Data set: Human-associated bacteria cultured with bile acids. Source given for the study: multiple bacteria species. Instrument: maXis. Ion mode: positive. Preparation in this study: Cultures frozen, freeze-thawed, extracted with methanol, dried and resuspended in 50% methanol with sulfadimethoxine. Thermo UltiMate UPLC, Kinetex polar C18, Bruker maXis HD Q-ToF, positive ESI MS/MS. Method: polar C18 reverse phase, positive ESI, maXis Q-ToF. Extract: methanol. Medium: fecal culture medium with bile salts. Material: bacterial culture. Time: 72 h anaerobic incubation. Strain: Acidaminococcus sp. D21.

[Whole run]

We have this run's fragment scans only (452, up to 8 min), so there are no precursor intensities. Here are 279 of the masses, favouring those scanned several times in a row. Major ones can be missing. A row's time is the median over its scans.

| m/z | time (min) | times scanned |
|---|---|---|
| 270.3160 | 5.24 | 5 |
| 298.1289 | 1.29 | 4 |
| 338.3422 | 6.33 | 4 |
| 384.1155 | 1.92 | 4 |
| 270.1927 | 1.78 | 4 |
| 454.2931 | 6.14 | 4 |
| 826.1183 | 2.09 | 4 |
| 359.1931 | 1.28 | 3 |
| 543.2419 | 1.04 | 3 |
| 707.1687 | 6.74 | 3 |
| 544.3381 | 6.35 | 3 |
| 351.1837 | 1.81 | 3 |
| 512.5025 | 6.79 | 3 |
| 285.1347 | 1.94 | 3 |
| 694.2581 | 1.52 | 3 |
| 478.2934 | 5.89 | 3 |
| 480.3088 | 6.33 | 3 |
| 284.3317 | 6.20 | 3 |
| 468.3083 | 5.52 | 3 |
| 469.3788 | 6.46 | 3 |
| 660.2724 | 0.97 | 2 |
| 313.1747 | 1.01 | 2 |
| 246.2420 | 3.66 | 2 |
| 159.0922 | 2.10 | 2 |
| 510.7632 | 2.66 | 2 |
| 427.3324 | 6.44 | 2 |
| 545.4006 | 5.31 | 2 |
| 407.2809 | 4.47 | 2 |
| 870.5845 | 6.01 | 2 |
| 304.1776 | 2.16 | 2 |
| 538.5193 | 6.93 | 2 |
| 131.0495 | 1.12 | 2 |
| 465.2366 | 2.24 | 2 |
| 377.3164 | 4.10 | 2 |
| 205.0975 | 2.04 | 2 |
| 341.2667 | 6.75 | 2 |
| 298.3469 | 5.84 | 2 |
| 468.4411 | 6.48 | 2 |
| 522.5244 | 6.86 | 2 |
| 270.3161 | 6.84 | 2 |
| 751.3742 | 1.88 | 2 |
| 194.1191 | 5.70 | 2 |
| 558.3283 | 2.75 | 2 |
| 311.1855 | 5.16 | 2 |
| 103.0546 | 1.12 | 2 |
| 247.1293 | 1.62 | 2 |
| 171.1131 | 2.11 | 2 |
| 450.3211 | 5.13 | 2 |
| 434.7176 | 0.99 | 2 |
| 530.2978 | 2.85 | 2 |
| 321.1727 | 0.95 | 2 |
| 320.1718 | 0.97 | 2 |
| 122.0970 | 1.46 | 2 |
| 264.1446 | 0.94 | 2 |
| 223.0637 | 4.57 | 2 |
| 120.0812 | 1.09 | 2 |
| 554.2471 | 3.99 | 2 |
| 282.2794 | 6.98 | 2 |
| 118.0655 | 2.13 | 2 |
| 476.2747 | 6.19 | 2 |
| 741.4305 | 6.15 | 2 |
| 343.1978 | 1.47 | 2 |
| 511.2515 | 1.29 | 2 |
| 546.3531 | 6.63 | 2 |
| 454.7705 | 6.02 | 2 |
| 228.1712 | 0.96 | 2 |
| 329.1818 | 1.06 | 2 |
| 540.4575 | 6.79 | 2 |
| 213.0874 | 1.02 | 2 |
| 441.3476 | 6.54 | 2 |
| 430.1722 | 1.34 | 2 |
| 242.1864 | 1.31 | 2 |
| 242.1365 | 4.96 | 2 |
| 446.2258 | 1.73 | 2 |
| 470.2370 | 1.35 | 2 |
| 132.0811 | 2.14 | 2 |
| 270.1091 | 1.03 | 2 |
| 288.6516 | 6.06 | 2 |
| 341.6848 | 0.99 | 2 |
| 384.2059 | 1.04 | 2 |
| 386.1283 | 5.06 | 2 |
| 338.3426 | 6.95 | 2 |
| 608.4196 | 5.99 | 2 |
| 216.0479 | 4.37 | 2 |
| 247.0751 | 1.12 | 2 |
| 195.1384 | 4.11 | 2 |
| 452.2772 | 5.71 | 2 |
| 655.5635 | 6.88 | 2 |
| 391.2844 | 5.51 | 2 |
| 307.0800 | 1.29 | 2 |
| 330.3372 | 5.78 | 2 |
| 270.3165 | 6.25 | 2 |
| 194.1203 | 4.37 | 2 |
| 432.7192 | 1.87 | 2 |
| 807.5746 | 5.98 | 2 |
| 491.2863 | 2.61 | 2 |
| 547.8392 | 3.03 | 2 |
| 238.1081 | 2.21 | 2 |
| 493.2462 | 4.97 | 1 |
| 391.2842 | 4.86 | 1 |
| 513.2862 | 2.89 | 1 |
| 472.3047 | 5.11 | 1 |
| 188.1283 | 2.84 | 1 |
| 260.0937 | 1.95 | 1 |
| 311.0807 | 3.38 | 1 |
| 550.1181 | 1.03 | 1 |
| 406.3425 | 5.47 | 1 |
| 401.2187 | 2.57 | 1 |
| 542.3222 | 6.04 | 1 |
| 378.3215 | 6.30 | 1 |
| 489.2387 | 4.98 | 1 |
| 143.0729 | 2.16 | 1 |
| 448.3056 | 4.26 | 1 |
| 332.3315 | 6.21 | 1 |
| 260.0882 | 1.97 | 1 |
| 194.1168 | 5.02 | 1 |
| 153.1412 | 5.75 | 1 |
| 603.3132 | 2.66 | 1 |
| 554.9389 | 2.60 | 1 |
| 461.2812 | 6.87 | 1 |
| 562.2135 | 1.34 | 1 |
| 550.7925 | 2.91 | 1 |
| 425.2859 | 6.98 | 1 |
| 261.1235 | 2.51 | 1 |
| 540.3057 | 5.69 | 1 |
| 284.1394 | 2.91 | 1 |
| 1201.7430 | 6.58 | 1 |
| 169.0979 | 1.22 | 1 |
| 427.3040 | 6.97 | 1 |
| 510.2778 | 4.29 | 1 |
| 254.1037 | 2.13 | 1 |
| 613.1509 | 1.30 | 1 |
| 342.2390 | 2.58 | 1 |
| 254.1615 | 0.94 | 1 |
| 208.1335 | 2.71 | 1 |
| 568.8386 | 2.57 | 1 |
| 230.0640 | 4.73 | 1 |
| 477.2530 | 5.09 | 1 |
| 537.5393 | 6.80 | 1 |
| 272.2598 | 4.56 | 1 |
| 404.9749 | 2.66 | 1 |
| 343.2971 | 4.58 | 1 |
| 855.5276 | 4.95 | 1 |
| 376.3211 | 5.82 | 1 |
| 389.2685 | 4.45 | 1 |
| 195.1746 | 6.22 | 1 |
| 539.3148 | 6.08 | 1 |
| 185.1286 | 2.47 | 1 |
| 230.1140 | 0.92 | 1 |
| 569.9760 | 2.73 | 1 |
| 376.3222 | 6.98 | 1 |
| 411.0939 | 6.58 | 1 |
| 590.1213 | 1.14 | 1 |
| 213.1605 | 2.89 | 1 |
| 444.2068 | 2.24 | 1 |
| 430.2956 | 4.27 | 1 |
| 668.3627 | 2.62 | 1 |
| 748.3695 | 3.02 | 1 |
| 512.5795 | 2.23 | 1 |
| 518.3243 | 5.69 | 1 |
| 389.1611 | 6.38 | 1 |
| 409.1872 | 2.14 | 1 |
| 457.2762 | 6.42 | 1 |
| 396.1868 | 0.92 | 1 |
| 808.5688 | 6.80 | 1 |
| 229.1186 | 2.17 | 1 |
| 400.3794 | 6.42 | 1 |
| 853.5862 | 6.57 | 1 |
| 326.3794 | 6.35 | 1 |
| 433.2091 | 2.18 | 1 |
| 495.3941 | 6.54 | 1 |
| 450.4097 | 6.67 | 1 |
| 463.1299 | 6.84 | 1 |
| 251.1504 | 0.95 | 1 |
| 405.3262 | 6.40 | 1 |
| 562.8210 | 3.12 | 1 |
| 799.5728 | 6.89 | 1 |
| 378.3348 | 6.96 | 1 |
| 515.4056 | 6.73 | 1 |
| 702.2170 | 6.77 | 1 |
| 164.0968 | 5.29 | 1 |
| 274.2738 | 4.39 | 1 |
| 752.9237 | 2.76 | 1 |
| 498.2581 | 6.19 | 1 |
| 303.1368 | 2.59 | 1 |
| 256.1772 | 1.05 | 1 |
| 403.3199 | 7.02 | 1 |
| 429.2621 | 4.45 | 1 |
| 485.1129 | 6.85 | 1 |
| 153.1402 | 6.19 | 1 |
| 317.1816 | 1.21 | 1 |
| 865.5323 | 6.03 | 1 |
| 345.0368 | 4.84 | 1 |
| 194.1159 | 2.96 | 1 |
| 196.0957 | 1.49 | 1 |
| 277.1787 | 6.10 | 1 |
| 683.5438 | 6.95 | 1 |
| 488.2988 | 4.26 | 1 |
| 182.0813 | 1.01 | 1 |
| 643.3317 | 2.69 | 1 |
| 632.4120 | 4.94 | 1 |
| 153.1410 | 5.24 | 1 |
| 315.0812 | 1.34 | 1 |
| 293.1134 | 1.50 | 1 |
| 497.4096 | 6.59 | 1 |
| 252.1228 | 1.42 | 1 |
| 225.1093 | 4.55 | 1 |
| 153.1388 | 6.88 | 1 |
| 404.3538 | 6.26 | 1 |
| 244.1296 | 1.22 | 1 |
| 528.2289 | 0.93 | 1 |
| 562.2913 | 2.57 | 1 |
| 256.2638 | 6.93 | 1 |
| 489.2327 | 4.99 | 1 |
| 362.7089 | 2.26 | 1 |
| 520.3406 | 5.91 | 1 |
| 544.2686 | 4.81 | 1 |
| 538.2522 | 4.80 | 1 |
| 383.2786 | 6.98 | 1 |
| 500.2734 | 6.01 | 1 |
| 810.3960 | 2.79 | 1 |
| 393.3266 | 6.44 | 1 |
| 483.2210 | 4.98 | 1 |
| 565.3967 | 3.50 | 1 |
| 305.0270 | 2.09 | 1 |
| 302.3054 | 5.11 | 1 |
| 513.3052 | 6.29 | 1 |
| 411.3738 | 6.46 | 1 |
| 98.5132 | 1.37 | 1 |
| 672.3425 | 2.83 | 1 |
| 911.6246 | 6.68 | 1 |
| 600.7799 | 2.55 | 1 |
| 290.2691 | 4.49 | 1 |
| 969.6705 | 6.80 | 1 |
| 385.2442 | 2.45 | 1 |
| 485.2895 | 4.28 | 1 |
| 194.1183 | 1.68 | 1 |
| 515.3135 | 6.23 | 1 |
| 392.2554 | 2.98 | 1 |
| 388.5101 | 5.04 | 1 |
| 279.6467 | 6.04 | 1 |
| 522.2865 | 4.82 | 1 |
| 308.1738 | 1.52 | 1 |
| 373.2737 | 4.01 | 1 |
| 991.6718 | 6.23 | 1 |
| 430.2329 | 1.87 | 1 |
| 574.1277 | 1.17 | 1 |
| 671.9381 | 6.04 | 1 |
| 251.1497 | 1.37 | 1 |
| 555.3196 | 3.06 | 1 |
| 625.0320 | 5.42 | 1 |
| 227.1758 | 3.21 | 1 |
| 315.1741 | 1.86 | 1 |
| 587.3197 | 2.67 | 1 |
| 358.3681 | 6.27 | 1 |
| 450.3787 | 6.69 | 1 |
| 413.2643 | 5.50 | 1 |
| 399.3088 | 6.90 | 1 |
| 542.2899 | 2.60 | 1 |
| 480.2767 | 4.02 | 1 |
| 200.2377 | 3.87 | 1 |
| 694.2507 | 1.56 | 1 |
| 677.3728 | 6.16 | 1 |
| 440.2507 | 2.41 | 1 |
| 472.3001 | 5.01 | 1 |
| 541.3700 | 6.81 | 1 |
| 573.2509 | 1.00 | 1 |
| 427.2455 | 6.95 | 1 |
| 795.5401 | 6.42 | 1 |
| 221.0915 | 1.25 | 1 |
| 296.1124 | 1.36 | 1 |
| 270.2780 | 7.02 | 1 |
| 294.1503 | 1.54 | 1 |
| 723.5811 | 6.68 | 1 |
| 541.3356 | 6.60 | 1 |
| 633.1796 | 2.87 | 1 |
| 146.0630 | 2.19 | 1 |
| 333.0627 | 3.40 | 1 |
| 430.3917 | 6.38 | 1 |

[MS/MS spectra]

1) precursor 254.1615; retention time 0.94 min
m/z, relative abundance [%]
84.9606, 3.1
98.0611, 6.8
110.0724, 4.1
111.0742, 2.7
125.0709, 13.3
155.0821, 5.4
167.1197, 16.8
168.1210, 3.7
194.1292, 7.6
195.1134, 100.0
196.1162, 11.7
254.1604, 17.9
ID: Tentatively Verpacamide A, NC(N)=NCCCC1NC(=O)C2CCCN2C1=O or a related isomer (C11H19N5O2, [M+H]+).
Peaks: 254.1604 C11H20N5O2+ precursor | 195.1134 C10H15N2O2+ (CH5N3 lost) | 194.1292 C10H16N3O+ (CH4N2O lost) | 155.0821 C7H11N2O2+ (C4H9N3 lost) | 125.0709 C6H9N2O+ (C5H11N3O lost) | 110.0724 C5H8N3+ (C6H12N2O2 lost) | 98.0611 C5H8NO+ (C6H12N4O lost)

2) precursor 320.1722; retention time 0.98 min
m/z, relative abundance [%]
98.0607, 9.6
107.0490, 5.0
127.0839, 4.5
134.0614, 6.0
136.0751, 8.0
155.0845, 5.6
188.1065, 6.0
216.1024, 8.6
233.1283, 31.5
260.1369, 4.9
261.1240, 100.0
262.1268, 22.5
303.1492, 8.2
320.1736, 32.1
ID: Tentatively N=C(N)NCCCC1NC(=O)C(Cc2ccc(O)cc2)NC1=O or a related isomer (C15H21N5O3, [M+H]+).
Peaks: 320.1736 C15H22N5O3+ precursor | 261.1240 C14H17N2O3+ (CH5N3 lost) | 233.1283 C13H17N2O2+ (C2H5N3O lost) | 216.1024 C13H14NO2+ (C2H8N4O lost) | 107.0490 C7H7O+ | 98.0607 C5H8NO+

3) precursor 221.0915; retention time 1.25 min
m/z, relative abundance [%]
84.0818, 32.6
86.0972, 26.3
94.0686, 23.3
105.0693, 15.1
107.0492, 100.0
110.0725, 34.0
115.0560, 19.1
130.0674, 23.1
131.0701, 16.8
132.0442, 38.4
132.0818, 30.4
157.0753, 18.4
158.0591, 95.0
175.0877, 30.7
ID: [M+H]+ of C11H12N2O3; best candidate, uncertain: Oxindolylalanine, NC(CC1C(=O)Nc2ccccc21)C(=O)O.
Peaks: 175.0877 C10H11N2O+ (CH2O2 lost) | 132.0818 C9H10N+ (C2H3NO3 lost) | 132.0442 C8H6NO+ (C3H7NO2 lost) | 107.0492 C7H7O+ (C4H6N2O2 lost) | 105.0693 C8H9+ (C3H4N2O3 lost) | 84.0818 C5H10N+ (C6H3NO3 lost)
Structure candidates for C11H12N2O3 [M+H]+, most likely first: Oxindolylalanine, NC(CC1C(=O)Nc2ccccc21)C(=O)O, p=52% | other, p=48%

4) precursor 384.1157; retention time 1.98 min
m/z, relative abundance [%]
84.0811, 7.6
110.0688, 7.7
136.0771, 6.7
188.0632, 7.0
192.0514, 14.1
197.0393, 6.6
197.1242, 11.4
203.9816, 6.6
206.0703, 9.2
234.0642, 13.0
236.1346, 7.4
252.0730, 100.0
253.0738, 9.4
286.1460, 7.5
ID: [M+H]+ of C14H17N5O8; best candidate, uncertain: S-N6-succinyladenosine, O=C(O)CC(Nc1ncnc2c1ncn2C1OC(CO)C(O)C1O)C(=O)O.
Peaks: 252.0730 C9H10N5O4+ (C5H8O4 lost) | 84.0811 C5H10N+
Structure candidates for C14H17N5O8 [M+H]+, most likely first: S-N6-succinyladenosine, O=C(O)CC(Nc1ncnc2c1ncn2C1OC(CO)C(O)C1O)C(=O)O, p=67% | Nc1nc2c(c(=O)[nH]1)n(CC=CC(=O)O)c(=O)n2C1OC(CO)C(O)C1O, p=4% | other, p=29%

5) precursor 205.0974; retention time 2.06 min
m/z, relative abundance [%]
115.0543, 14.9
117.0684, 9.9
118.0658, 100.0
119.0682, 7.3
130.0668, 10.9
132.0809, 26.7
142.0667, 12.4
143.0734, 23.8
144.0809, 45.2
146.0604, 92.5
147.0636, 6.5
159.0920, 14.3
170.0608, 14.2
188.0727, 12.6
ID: [M+H]+, C11H12N2O2, NC(Cc1c[nH]c2ccccc12)C(=O)O, Tryptophan [level 2].
Peaks: 170.0608 C11H8NO+ (H2O + NH3 lost) | 159.0920 C10H11N2+ tryptophan immonium | 146.0604 C9H8NO+ (C2H5NO lost) | 144.0809 C10H10N+ (CH3NO2 lost) | 143.0734 C10H9N+• | 132.0809 C9H10N+ (*Cc1c[nH]c2ccccc12) | 118.0658 C8H8N+ (*c1c[nH]c2ccccc12) | 115.0543 C9H7+ (C2H6N2O2 lost)

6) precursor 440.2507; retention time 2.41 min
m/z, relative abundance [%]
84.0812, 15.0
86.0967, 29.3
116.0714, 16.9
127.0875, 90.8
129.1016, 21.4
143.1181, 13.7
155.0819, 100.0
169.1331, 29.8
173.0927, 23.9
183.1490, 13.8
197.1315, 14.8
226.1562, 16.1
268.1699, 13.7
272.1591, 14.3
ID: Tentatively CC(C)CC(NC(=O)C1CCCN1C(=O)CN)C(=O)NCC(=O)N1CCCC1C(=O)O or a related isomer (C20H33N5O6, [M+H]+). Likely class: Polypeptides.
Peaks: 268.1699 C18H22NO+ | 226.1562 C11H20N3O2+ | 183.1490 C10H19N2O+ | 173.0927 C7H13N2O3+ | 169.1331 C9H17N2O+ | 155.0819 C7H11N2O2+ | 143.1181 C7H15N2O+ | 127.0875 C6H11N2O+ | 116.0714 C5H10NO2+ | 86.0967 C5H12N+ | 84.0812 C5H10N+
Structure candidates for C20H33N5O6 [M+H]+, most likely first: CC(C)CC(NC(=O)C1CCCN1C(=O)CN)C(=O)NCC(=O)N1CCCC1C(=O)O, p=39% | CCC(C)C(NC(=O)C1CCCN1C(=O)CN)C(=O)NCC(=O)N1CCCC1C(=O)O, p=15% | other, p=46%

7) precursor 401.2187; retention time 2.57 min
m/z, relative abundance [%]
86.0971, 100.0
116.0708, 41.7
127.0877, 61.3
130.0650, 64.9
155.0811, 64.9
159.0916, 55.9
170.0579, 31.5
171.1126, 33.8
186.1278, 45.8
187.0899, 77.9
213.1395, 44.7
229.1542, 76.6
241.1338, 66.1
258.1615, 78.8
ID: Tentatively CC(C)C(NC(=O)C(N)Cc1c[nH]c2ccccc12)C(=O)N1CCCC1C(=O)O or a related isomer (C21H28N4O4, [M+H]+). A better scan would help confirm this.
Peaks: 258.1615 C15H20N3O+ (C6H9NO3 lost) | 241.1338 C15H17N2O+ (C6H12N2O3 lost) | 229.1542 C11H21N2O3+ (C10H8N2O lost) | 213.1395 C14H17N2+ (C7H12N2O4 lost) | 186.1278 C13H16N+ | 171.1126 C8H15N2O2+ | 170.0579 C8H10O4+• | 159.0916 C10H11N2+ | 155.0811 C7H11N2O2+ | 130.0650 C9H8N+ | 127.0877 C6H11N2O+ | 116.0708 C5H10NO2+ | 86.0971 C5H12N+
Structure candidates for C21H28N4O4 [M+H]+, most likely first: CC(C)C(NC(=O)C(N)Cc1c[nH]c2ccccc12)C(=O)N1CCCC1C(=O)O, p=35% | other, p=65%

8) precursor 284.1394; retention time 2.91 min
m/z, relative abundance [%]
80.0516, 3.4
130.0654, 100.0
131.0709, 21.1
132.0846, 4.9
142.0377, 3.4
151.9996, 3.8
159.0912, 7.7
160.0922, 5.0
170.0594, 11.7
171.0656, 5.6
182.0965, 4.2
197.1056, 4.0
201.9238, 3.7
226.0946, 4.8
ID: cyclo(L-Trp-L-Pro), O=C1NC(Cc2c[nH]c3ccccc23)C(=O)N2CCCC12 or a close isomer (C16H17N3O2, [M+H]+). A better scan would help confirm this.
Peaks: 182.0965 C13H12N+ (C3H6N2O2 lost) | 159.0912 C10H11N2+ (C6H7NO2 lost) | 130.0654 C9H8N+ (C7H10N2O2 lost)

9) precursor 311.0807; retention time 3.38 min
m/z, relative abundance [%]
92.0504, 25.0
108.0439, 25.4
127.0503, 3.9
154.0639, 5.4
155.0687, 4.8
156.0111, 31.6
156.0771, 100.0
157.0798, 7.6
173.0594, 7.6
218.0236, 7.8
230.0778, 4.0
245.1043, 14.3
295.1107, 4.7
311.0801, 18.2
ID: Formula C12H14N4O4S, ion [M+H]+. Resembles Sulfadimethoxine (COc1cc(NS(=O)(=O)c2ccc(N)cc2)nc(OC)n1) but not peak for peak; possibly an isomer. The isomer Sulfadoxine (COc1ncnc(NS(=O)(=O)c2ccc(N)cc2)c1OC) fits about as well.
Peaks: 311.0801 C12H15N4O4S+ precursor | 245.1043 C12H13N4O2+ (H2O2S lost) | 218.0236 C6H8N3O4S+ (C6H7N lost) | 156.0771 C6H10N3O2+ (C6H5NO2S lost) | 156.0111 C6H6NO2S+ (C6H9N3O2 lost) | 127.0503 C5H7N2O2+ (C7H8N2O2S lost) | 108.0439 C6H6NO+ | 92.0504 C6H6N+

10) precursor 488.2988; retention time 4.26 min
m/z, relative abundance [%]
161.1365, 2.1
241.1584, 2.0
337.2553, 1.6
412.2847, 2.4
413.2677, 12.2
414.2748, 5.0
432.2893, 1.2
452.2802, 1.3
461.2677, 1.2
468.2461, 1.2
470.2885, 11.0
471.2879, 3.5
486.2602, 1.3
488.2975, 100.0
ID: Tentatively glycocholic acid, CC(CCC(=O)NCC(=O)O)C1CCC2C3C(O)CC4CC(O)CCC4(C)C3CC(O)C12C or a related isomer (C26H43NO6, [M+Na]+).
Peaks: 488.2975 C26H43NNaO6+ precursor | 470.2885 C26H41NNaO5+ (H2O lost) | 414.2748 C24H39NaO4+• | 413.2677 C24H38NaO4+ (C2H5NO2 lost) | 337.2553 C24H33O+

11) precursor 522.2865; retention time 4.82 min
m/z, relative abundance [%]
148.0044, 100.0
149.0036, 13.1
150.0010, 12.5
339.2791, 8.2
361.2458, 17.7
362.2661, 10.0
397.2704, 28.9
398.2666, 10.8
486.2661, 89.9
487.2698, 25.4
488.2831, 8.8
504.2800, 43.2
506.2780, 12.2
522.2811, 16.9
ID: Tentatively Taurodeoxycholic acid, CC(CCC(=O)NCCS(=O)(=O)O)C1CCC2C3CCC4CC(O)CCC4(C)C3CC(O)C12C or a related isomer (C26H45NO6S, [M+Na]+). Likely class: Steroids and steroid derivatives.
Peaks: 522.2811 C26H45NNaO6S+ precursor | 398.2666 C23H37NNaO3+ (C3H8O3S lost) | 397.2704 C24H38NaO3+ (C2H7NO3S lost) | 362.2661 C20H37NNaO3+ (C6H8O3S lost) | 149.0036 C6H6NaOS+ | 148.0044 C2H7NNaO3S+
Structure candidates for C26H45NO6S [M+Na]+, most likely first: Taurodeoxycholic acid, CC(CCC(=O)NCCS(=O)(=O)O)C1CCC2C3CCC4CC(O)CCC4(C)C3CC(O)C12C, p=38% | other, p=62%

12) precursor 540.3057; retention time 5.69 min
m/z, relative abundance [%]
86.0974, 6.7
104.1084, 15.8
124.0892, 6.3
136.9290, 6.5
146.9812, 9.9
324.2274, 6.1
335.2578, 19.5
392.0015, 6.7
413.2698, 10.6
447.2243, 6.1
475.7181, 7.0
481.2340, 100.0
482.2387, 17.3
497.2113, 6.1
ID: A weak lead: LPC 18:3, C26H48NO7P, [M+Na]+.
Peaks: 481.2340 C23H39NaO7P+ (C3H9N lost) | 86.0974 C5H12N+

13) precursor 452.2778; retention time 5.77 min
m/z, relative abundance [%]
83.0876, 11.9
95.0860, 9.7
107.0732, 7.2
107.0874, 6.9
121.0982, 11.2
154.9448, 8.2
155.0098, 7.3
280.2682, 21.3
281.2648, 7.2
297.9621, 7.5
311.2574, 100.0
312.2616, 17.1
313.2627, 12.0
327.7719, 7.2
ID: [M+H]+ of LPE 16:1, C21H42NO7P (rule-based lipid annotation).
Peaks: 311.2574 C19H35O3+ (C2H8NO4P lost) | 95.0860 C7H11+

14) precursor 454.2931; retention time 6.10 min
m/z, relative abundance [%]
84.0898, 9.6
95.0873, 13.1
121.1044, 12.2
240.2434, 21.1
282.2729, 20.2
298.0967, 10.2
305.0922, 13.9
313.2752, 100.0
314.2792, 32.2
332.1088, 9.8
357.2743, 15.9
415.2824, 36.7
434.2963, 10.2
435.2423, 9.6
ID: Lipid: LPE 16:0 (C21H44NO7P, [M+H]+).
Peaks: 415.2824 C19H44O7P+ (C2HN lost) | 313.2752 C19H37O3+ (C2H8NO4P lost)

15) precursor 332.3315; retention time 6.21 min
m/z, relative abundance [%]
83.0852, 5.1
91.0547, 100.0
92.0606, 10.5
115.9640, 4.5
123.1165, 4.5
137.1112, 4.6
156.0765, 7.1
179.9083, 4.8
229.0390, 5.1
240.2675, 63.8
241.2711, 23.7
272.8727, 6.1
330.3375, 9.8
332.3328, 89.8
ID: Likely Benzyl-dimethyl-tetradecylammonium, CCCCCCCCCCCCCC[N+](C)(C)Cc1ccccc1 or a close isomer (C23H42N, [M]+). A better scan would help confirm this.
Peaks: 332.3328 C23H42N+ precursor | 123.1165 C9H15+ | 91.0547 C7H7+ | 83.0852 C6H11+
Structure candidates for C23H42N [M]+, most likely first: Benzyl-dimethyl-tetradecylammonium, CCCCCCCCCCCCCC[N+](C)(C)Cc1ccccc1, p=35% | benzyl-dodecyl-methyl-propylazanium, CCCCCCCCCCCC[N+](C)(CCC)Cc1ccccc1, p=3% | other, p=62%

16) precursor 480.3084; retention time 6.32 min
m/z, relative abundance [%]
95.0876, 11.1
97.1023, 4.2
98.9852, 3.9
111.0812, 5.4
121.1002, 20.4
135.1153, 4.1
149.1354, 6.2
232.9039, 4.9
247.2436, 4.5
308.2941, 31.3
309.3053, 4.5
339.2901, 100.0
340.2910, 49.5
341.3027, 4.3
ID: [M+H]+ of LPE 18:1, C23H46NO7P (rule-based lipid annotation).
Peaks: 339.2901 C21H39O3+ (C2H8NO4P lost) | 308.2941 C20H38NO+ (C3H9O6P lost) | 247.2436 C18H31+ | 111.0812 C7H11O+ | 97.1023 C7H13+

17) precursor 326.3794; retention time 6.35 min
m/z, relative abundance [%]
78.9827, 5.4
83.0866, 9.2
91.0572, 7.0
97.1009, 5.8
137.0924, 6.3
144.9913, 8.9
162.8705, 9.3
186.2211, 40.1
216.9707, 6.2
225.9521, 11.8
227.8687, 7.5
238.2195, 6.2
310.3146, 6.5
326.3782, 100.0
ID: Tentatively Didecyl-dimethylammonium, CCCCCCCCCC[N+](C)(C)CCCCCCCCCC or a related isomer (C22H48N, [M]+).

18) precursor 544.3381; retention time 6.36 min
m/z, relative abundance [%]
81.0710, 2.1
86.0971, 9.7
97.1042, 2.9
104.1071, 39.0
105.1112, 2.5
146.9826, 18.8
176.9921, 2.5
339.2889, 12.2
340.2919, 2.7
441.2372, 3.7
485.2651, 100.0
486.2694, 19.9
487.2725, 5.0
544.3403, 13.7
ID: Tentative: LPC 18:1 (C26H52NO7P, [M+Na]+).
Peaks: 544.3403 C26H52NNaO7P+ precursor | 485.2651 C23H43NaO7P+ (C3H9N lost) | 441.2372 C21H39NaO6P+ (C5H13NO lost) | 146.9826 C2H5NaO4P+ | 104.1071 C5H14NO+ | 86.0971 C5H12N+ | 81.0710 C6H9+

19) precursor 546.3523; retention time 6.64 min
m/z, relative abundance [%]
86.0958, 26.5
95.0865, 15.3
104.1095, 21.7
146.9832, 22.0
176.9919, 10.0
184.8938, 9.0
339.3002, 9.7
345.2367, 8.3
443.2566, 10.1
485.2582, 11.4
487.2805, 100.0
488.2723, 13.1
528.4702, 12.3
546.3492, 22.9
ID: A weak lead: LPC 18:0, C26H54NO7P, [M+Na]+.
Peaks: 546.3492 C26H54NNaO7P+ precursor | 487.2805 C23H45NaO7P+ (C3H9N lost) | 176.9919 C3H7NaO5P+ | 95.0865 C7H11+ | 86.0958 C5H12N+

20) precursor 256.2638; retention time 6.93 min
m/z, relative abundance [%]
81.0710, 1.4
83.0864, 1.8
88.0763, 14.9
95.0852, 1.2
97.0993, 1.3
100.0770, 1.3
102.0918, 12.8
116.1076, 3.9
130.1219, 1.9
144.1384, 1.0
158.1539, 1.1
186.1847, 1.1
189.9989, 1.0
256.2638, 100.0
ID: Likely Palmitamide, CCCCCCCCCCCCCCCC(N)=O or a close isomer (C16H33NO, [M+H]+).
Peaks: 256.2638 C16H34NO+ precursor | 186.1847 C11H24NO+ (C5H10 lost) | 158.1539 C9H20NO+ (C7H14 lost) | 144.1384 C8H18NO+ (C8H16 lost) | 116.1076 C6H14NO+ (C10H20 lost) | 102.0918 C5H12NO+ (C11H22 lost) | 95.0852 C7H11+ | 88.0763 C4H10NO+ (C12H24 lost) | 83.0864 C6H11+ (C10H23NO lost) | 81.0710 C6H9+

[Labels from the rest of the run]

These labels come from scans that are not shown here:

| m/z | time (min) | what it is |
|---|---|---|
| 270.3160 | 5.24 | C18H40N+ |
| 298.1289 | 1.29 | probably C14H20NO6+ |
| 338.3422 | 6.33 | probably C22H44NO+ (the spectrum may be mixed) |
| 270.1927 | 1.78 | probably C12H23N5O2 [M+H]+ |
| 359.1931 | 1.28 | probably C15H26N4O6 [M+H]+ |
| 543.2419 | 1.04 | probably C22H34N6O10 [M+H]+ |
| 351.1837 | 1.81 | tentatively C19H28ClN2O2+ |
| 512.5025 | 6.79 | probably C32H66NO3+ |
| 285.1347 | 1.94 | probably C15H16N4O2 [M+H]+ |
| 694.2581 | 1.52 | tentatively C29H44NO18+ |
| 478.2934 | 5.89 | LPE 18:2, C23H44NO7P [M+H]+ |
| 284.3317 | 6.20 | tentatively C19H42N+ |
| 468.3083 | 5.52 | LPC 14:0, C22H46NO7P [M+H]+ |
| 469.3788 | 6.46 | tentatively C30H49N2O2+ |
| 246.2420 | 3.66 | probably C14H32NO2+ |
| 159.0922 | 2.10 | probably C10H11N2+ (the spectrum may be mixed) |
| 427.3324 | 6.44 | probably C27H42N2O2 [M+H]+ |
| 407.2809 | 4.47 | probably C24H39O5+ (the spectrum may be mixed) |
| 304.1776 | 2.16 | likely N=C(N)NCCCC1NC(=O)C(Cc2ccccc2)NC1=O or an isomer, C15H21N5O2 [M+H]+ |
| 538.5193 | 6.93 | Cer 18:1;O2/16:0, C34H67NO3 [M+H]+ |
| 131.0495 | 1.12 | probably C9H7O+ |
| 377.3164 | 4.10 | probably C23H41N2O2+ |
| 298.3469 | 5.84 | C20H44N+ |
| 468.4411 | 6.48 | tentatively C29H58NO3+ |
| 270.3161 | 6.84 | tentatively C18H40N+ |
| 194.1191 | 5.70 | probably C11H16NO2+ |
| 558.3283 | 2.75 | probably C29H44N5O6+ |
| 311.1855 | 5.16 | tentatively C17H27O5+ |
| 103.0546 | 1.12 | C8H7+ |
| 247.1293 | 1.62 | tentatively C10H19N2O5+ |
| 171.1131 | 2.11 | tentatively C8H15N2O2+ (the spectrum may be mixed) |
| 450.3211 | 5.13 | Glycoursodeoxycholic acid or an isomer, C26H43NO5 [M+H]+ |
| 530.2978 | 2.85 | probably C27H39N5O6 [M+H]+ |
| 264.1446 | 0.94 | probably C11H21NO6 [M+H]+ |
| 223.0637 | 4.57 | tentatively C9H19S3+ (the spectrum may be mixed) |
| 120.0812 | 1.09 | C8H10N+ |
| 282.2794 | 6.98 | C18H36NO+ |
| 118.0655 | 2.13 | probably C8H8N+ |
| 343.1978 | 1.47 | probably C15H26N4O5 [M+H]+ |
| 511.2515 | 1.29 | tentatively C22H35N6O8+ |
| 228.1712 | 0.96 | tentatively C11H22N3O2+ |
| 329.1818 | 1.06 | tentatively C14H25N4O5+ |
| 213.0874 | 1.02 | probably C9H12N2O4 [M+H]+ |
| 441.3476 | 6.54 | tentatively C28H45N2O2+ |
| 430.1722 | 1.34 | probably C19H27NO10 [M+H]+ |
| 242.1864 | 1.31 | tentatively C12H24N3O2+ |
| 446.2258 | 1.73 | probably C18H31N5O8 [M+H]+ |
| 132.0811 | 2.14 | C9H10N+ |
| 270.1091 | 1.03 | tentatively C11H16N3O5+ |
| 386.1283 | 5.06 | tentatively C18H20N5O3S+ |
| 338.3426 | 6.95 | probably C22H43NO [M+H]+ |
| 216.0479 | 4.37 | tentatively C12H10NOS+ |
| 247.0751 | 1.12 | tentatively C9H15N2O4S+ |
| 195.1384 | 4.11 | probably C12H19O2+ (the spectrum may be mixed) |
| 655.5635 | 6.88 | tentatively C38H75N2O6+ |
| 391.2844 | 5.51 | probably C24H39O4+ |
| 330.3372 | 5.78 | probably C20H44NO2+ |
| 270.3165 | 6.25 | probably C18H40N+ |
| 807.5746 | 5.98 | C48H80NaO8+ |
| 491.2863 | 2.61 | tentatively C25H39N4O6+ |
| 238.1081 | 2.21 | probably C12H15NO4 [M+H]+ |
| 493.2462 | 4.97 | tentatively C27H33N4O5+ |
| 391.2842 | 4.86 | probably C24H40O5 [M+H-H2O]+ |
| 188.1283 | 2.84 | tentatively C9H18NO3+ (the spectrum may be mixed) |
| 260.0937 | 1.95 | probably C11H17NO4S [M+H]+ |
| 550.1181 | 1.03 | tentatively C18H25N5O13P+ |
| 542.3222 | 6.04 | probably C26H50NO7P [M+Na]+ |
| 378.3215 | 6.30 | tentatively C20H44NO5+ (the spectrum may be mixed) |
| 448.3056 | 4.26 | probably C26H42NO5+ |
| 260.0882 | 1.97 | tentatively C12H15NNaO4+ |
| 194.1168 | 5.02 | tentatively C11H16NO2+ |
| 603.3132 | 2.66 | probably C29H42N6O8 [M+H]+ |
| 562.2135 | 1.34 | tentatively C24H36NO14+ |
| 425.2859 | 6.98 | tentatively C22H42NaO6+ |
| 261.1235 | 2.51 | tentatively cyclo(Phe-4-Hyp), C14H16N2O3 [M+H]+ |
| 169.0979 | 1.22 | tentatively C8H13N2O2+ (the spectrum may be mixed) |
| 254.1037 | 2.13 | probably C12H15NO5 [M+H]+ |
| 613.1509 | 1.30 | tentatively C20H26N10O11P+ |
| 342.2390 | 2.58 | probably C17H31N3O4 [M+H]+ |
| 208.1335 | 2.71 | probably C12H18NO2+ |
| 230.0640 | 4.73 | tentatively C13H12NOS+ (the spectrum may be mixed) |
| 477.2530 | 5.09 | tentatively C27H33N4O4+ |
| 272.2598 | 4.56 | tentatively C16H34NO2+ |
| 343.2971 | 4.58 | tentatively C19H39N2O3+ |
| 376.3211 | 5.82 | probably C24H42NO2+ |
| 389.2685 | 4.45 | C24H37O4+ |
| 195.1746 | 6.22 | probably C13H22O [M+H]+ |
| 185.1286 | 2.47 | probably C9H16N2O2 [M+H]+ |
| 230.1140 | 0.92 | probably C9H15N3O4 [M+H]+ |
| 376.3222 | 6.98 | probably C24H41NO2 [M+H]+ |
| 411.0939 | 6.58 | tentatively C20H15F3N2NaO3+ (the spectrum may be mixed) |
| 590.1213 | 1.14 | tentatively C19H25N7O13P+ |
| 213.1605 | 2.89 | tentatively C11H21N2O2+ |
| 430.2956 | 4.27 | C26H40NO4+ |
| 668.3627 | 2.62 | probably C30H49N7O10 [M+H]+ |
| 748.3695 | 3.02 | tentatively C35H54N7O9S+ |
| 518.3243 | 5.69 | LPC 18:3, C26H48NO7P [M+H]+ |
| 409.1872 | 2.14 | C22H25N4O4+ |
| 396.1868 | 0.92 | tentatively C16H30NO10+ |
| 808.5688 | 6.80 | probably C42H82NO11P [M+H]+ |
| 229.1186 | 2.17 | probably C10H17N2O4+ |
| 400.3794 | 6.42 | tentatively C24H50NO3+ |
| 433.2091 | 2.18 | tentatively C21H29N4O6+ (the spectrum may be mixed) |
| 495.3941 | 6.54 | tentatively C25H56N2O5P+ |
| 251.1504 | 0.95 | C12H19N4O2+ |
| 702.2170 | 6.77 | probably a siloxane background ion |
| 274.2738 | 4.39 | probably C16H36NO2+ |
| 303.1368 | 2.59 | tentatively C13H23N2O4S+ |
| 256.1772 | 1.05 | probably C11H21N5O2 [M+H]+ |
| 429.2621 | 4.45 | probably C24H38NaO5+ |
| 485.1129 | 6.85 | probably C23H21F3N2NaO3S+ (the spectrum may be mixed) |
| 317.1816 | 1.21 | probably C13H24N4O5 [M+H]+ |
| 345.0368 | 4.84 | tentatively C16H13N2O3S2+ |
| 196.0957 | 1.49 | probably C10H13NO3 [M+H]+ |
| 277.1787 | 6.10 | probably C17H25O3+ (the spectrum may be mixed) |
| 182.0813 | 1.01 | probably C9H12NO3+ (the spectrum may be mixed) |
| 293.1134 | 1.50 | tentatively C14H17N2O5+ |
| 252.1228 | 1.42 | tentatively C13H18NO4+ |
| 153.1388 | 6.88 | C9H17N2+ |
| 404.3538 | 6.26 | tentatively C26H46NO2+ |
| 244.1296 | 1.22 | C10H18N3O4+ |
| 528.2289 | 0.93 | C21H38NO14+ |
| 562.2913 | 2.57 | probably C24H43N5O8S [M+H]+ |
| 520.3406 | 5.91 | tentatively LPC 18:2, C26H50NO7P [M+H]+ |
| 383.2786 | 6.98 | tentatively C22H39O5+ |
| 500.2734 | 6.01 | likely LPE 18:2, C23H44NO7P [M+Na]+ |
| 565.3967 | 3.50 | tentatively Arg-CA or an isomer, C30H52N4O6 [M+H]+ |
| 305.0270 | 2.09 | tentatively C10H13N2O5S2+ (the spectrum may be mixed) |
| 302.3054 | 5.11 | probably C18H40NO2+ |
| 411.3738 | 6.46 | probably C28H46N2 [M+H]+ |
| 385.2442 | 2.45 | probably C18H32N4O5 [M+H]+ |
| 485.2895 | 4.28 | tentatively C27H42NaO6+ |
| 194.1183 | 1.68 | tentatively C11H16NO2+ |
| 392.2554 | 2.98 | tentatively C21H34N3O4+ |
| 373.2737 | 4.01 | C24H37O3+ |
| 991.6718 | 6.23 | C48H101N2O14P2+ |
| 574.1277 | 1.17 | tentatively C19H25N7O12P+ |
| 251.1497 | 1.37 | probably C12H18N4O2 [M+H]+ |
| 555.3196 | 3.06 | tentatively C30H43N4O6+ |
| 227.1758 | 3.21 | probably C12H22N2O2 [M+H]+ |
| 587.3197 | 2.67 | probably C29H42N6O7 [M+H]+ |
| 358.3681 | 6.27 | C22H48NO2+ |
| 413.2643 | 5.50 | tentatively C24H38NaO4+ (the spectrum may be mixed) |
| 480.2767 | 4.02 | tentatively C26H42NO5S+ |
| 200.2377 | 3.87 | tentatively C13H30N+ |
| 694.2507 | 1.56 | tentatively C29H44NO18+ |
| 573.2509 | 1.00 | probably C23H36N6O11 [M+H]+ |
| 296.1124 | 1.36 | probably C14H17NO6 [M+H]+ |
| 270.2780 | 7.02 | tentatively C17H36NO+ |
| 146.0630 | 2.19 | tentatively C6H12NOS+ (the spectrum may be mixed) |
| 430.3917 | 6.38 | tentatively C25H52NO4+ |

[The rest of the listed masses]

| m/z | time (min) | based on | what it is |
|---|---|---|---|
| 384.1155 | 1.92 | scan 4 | tentatively S-N6-succinyladenosine, C14H17N5O8 [M+H]+ |
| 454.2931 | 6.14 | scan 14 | LPE 16:0, C21H44NO7P [M+H]+ |
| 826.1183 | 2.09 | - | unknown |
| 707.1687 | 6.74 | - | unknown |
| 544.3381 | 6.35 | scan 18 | tentatively LPC 18:1 or an isomer, C26H52NO7P [M+Na]+ |
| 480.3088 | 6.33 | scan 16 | LPE 18:1, C23H46NO7P [M+H]+ |
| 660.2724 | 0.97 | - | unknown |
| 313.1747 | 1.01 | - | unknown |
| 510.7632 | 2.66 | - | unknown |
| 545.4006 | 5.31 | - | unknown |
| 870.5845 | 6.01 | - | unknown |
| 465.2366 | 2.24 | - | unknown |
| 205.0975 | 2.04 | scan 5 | putatively Tryptophan, C11H12N2O2 [M+H]+ |
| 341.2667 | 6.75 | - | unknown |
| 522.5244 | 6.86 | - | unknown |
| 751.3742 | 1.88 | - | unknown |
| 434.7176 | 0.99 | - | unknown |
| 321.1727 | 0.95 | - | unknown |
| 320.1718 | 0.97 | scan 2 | tentatively N=C(N)NCCCC1NC(=O)C(Cc2ccc(O)cc2)NC1=O or an isomer, C15H21N5O3 [M+H]+ |
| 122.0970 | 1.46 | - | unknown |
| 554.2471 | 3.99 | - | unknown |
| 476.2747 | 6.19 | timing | probably [M+Na]+ of the molecule that gives 454.2931 (LPE 16:0) |
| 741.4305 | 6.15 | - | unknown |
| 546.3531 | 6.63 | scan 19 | tentatively LPC 18:0, C26H54NO7P [M+Na]+ |
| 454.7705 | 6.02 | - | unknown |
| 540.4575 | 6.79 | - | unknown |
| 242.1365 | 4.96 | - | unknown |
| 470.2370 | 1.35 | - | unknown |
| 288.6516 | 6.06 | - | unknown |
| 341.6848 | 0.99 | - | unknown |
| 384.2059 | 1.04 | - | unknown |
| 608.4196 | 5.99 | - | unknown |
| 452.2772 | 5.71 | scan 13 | LPE 16:1, C21H42NO7P [M+H]+ |
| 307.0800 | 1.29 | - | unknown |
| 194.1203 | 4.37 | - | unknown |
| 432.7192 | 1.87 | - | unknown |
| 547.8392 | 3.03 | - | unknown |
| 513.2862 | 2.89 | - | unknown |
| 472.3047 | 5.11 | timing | probably [M+Na]+ of the molecule that gives 450.3211 (Glycoursodeoxycholic acid or an isomer) |
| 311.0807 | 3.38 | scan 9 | tentatively Sulfadimethoxine or an isomer, C12H14N4O4S [M+H]+, often an added standard |
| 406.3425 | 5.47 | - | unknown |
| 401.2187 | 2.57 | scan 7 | tentatively CC(C)C(NC(=O)C(N)Cc1c[nH]c2ccccc12)C(=O)N1CCCC1C(=O)O or an isomer, C21H28N4O4 [M+H]+ |
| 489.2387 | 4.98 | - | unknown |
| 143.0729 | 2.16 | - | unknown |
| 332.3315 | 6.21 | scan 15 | likely Benzyl-dimethyl-tetradecylammonium or an isomer, C23H42N [M]+, usually a lab contaminant |
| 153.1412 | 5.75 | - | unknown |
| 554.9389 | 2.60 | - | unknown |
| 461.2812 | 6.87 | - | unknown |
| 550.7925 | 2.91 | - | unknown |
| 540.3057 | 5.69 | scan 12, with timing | probably [M+Na]+ of the molecule that gives 518.3243 (LPC 18:3) |
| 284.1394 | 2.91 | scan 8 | likely cyclo(L-Trp-L-Pro) or an isomer, C16H17N3O2 [M+H]+ |
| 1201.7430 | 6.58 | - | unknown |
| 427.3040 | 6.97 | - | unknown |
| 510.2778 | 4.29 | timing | probably [M+2Na-H]+ of the molecule that gives 488.2988 (tentatively glycocholic acid or an isomer) |
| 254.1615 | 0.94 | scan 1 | tentatively Verpacamide A or an isomer, C11H19N5O2 [M+H]+ |
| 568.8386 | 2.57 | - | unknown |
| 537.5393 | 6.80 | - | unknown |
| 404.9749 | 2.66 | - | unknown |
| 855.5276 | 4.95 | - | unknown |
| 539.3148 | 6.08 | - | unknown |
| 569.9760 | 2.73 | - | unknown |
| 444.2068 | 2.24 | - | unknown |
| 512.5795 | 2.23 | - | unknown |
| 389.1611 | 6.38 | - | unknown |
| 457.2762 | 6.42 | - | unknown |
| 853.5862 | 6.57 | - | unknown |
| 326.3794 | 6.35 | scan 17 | tentatively Didecyl-dimethylammonium or an isomer, C22H48N [M]+, usually a lab contaminant |
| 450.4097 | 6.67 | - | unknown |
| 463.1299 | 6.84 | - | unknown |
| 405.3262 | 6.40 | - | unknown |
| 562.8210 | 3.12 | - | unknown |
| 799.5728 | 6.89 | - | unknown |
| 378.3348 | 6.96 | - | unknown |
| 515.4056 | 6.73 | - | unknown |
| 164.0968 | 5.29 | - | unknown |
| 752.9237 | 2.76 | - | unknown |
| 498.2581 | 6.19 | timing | probably [M+2Na-H]+ of the molecule that gives 454.2931 (LPE 16:0) |
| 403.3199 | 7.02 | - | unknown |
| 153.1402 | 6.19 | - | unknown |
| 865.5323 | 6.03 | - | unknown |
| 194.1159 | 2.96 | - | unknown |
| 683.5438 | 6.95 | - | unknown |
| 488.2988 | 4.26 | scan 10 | tentatively glycocholic acid or an isomer, C26H43NO6 [M+Na]+ |
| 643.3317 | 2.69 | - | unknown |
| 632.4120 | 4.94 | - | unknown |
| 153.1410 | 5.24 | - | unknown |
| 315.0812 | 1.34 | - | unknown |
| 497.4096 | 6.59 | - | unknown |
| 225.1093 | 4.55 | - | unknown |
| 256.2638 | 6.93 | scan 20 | likely Palmitamide or an isomer, C16H33NO [M+H]+, usually a lab contaminant |
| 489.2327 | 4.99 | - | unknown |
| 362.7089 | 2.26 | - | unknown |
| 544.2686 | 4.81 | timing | probably [M+2Na-H]+ of the molecule that gives 522.2865 (tentatively Taurodeoxycholic acid or an isomer) |
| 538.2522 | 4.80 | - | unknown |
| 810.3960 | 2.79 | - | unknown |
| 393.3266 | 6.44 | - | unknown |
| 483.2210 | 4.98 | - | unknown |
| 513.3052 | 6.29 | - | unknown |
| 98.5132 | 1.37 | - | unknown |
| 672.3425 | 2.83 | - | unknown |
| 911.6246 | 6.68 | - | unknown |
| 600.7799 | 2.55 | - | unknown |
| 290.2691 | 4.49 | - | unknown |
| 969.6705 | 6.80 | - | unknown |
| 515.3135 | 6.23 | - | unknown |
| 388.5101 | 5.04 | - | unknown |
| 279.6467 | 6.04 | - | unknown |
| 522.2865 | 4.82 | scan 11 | tentatively Taurodeoxycholic acid or an isomer, C26H45NO6S [M+Na]+ |
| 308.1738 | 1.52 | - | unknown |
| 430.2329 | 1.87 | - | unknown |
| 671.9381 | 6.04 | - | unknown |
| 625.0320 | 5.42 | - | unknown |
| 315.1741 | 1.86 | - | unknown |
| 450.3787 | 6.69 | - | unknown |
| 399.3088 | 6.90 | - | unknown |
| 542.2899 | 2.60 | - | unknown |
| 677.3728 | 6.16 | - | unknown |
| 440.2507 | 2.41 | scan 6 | tentatively CC(C)CC(NC(=O)C1CCCN1C(=O)CN)C(=O)NCC(=O)N1CCCC1C(=O)O or an isomer, C20H33N5O6 [M+H]+ |
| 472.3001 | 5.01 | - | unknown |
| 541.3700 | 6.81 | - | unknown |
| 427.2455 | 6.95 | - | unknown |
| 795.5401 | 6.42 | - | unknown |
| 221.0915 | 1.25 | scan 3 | tentatively Oxindolylalanine, C11H12N2O3 [M+H]+ |
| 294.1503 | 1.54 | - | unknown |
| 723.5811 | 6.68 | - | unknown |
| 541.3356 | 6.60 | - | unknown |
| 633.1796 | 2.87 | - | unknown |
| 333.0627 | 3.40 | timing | probably [M+Na]+ of the molecule that gives 311.0807 (tentatively Sulfadimethoxine or an isomer), often an added standard |

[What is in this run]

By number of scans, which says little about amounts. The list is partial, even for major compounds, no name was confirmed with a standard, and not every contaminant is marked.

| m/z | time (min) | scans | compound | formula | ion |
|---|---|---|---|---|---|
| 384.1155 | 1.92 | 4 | tentatively S-N6-succinyladenosine | C14H17N5O8 | [M+H]+ |
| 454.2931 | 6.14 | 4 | LPE 16:0 | C21H44NO7P | [M+H]+ |
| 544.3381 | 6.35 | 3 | tentatively LPC 18:1 or an isomer | C26H52NO7P | [M+Na]+ |
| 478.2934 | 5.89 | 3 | LPE 18:2 | C23H44NO7P | [M+H]+ |
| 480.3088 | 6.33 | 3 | LPE 18:1 | C23H46NO7P | [M+H]+ |
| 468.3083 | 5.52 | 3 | LPC 14:0 | C22H46NO7P | [M+H]+ |
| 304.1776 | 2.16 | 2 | likely N=C(N)NCCCC1NC(=O)C(Cc2ccccc2)NC1=O or an isomer | C15H21N5O2 | [M+H]+ |
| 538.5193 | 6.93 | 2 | Cer 18:1;O2/16:0 | C34H67NO3 | [M+H]+ |
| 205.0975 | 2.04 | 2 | putatively Tryptophan | C11H12N2O2 | [M+H]+ |
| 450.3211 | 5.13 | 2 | Glycoursodeoxycholic acid or an isomer | C26H43NO5 | [M+H]+ |
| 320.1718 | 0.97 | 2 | tentatively N=C(N)NCCCC1NC(=O)C(Cc2ccc(O)cc2)NC1=O or an isomer | C15H21N5O3 | [M+H]+ |
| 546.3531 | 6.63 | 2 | tentatively LPC 18:0 | C26H54NO7P | [M+Na]+ |
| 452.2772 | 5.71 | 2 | LPE 16:1 | C21H42NO7P | [M+H]+ |
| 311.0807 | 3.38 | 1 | tentatively Sulfadimethoxine or an isomer, often an added standard | C12H14N4O4S | [M+H]+ |
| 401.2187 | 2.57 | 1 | tentatively CC(C)C(NC(=O)C(N)Cc1c[nH]c2ccccc12)C(=O)N1CCCC1C(=O)O or an isomer | C21H28N4O4 | [M+H]+ |
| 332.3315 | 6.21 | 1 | likely Benzyl-dimethyl-tetradecylammonium or an isomer, usually a lab contaminant | C23H42N | [M]+ |
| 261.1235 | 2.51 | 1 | tentatively cyclo(Phe-4-Hyp) | C14H16N2O3 | [M+H]+ |
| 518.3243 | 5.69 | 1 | LPC 18:3 | C26H48NO7P | [M+H]+ |
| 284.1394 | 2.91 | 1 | likely cyclo(L-Trp-L-Pro) or an isomer | C16H17N3O2 | [M+H]+ |
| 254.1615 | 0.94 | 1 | tentatively Verpacamide A or an isomer | C11H19N5O2 | [M+H]+ |
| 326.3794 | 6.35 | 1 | tentatively Didecyl-dimethylammonium or an isomer, usually a lab contaminant | C22H48N | [M]+ |
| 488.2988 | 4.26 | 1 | tentatively glycocholic acid or an isomer | C26H43NO6 | [M+Na]+ |
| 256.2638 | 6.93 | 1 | likely Palmitamide or an isomer, usually a lab contaminant | C16H33NO | [M+H]+ |
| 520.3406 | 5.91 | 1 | tentatively LPC 18:2 | C26H50NO7P | [M+H]+ |
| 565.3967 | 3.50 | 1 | tentatively Arg-CA or an isomer | C30H52N4O6 | [M+H]+ |
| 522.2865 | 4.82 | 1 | tentatively Taurodeoxycholic acid or an isomer | C26H45NO6S | [M+Na]+ |
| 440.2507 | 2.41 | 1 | tentatively CC(C)CC(NC(=O)C1CCCN1C(=O)CN)C(=O)NCC(=O)N1CCCC1C(=O)O or an isomer | C20H33N5O6 | [M+H]+ |
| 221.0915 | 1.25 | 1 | tentatively Oxindolylalanine | C11H12N2O3 | [M+H]+ |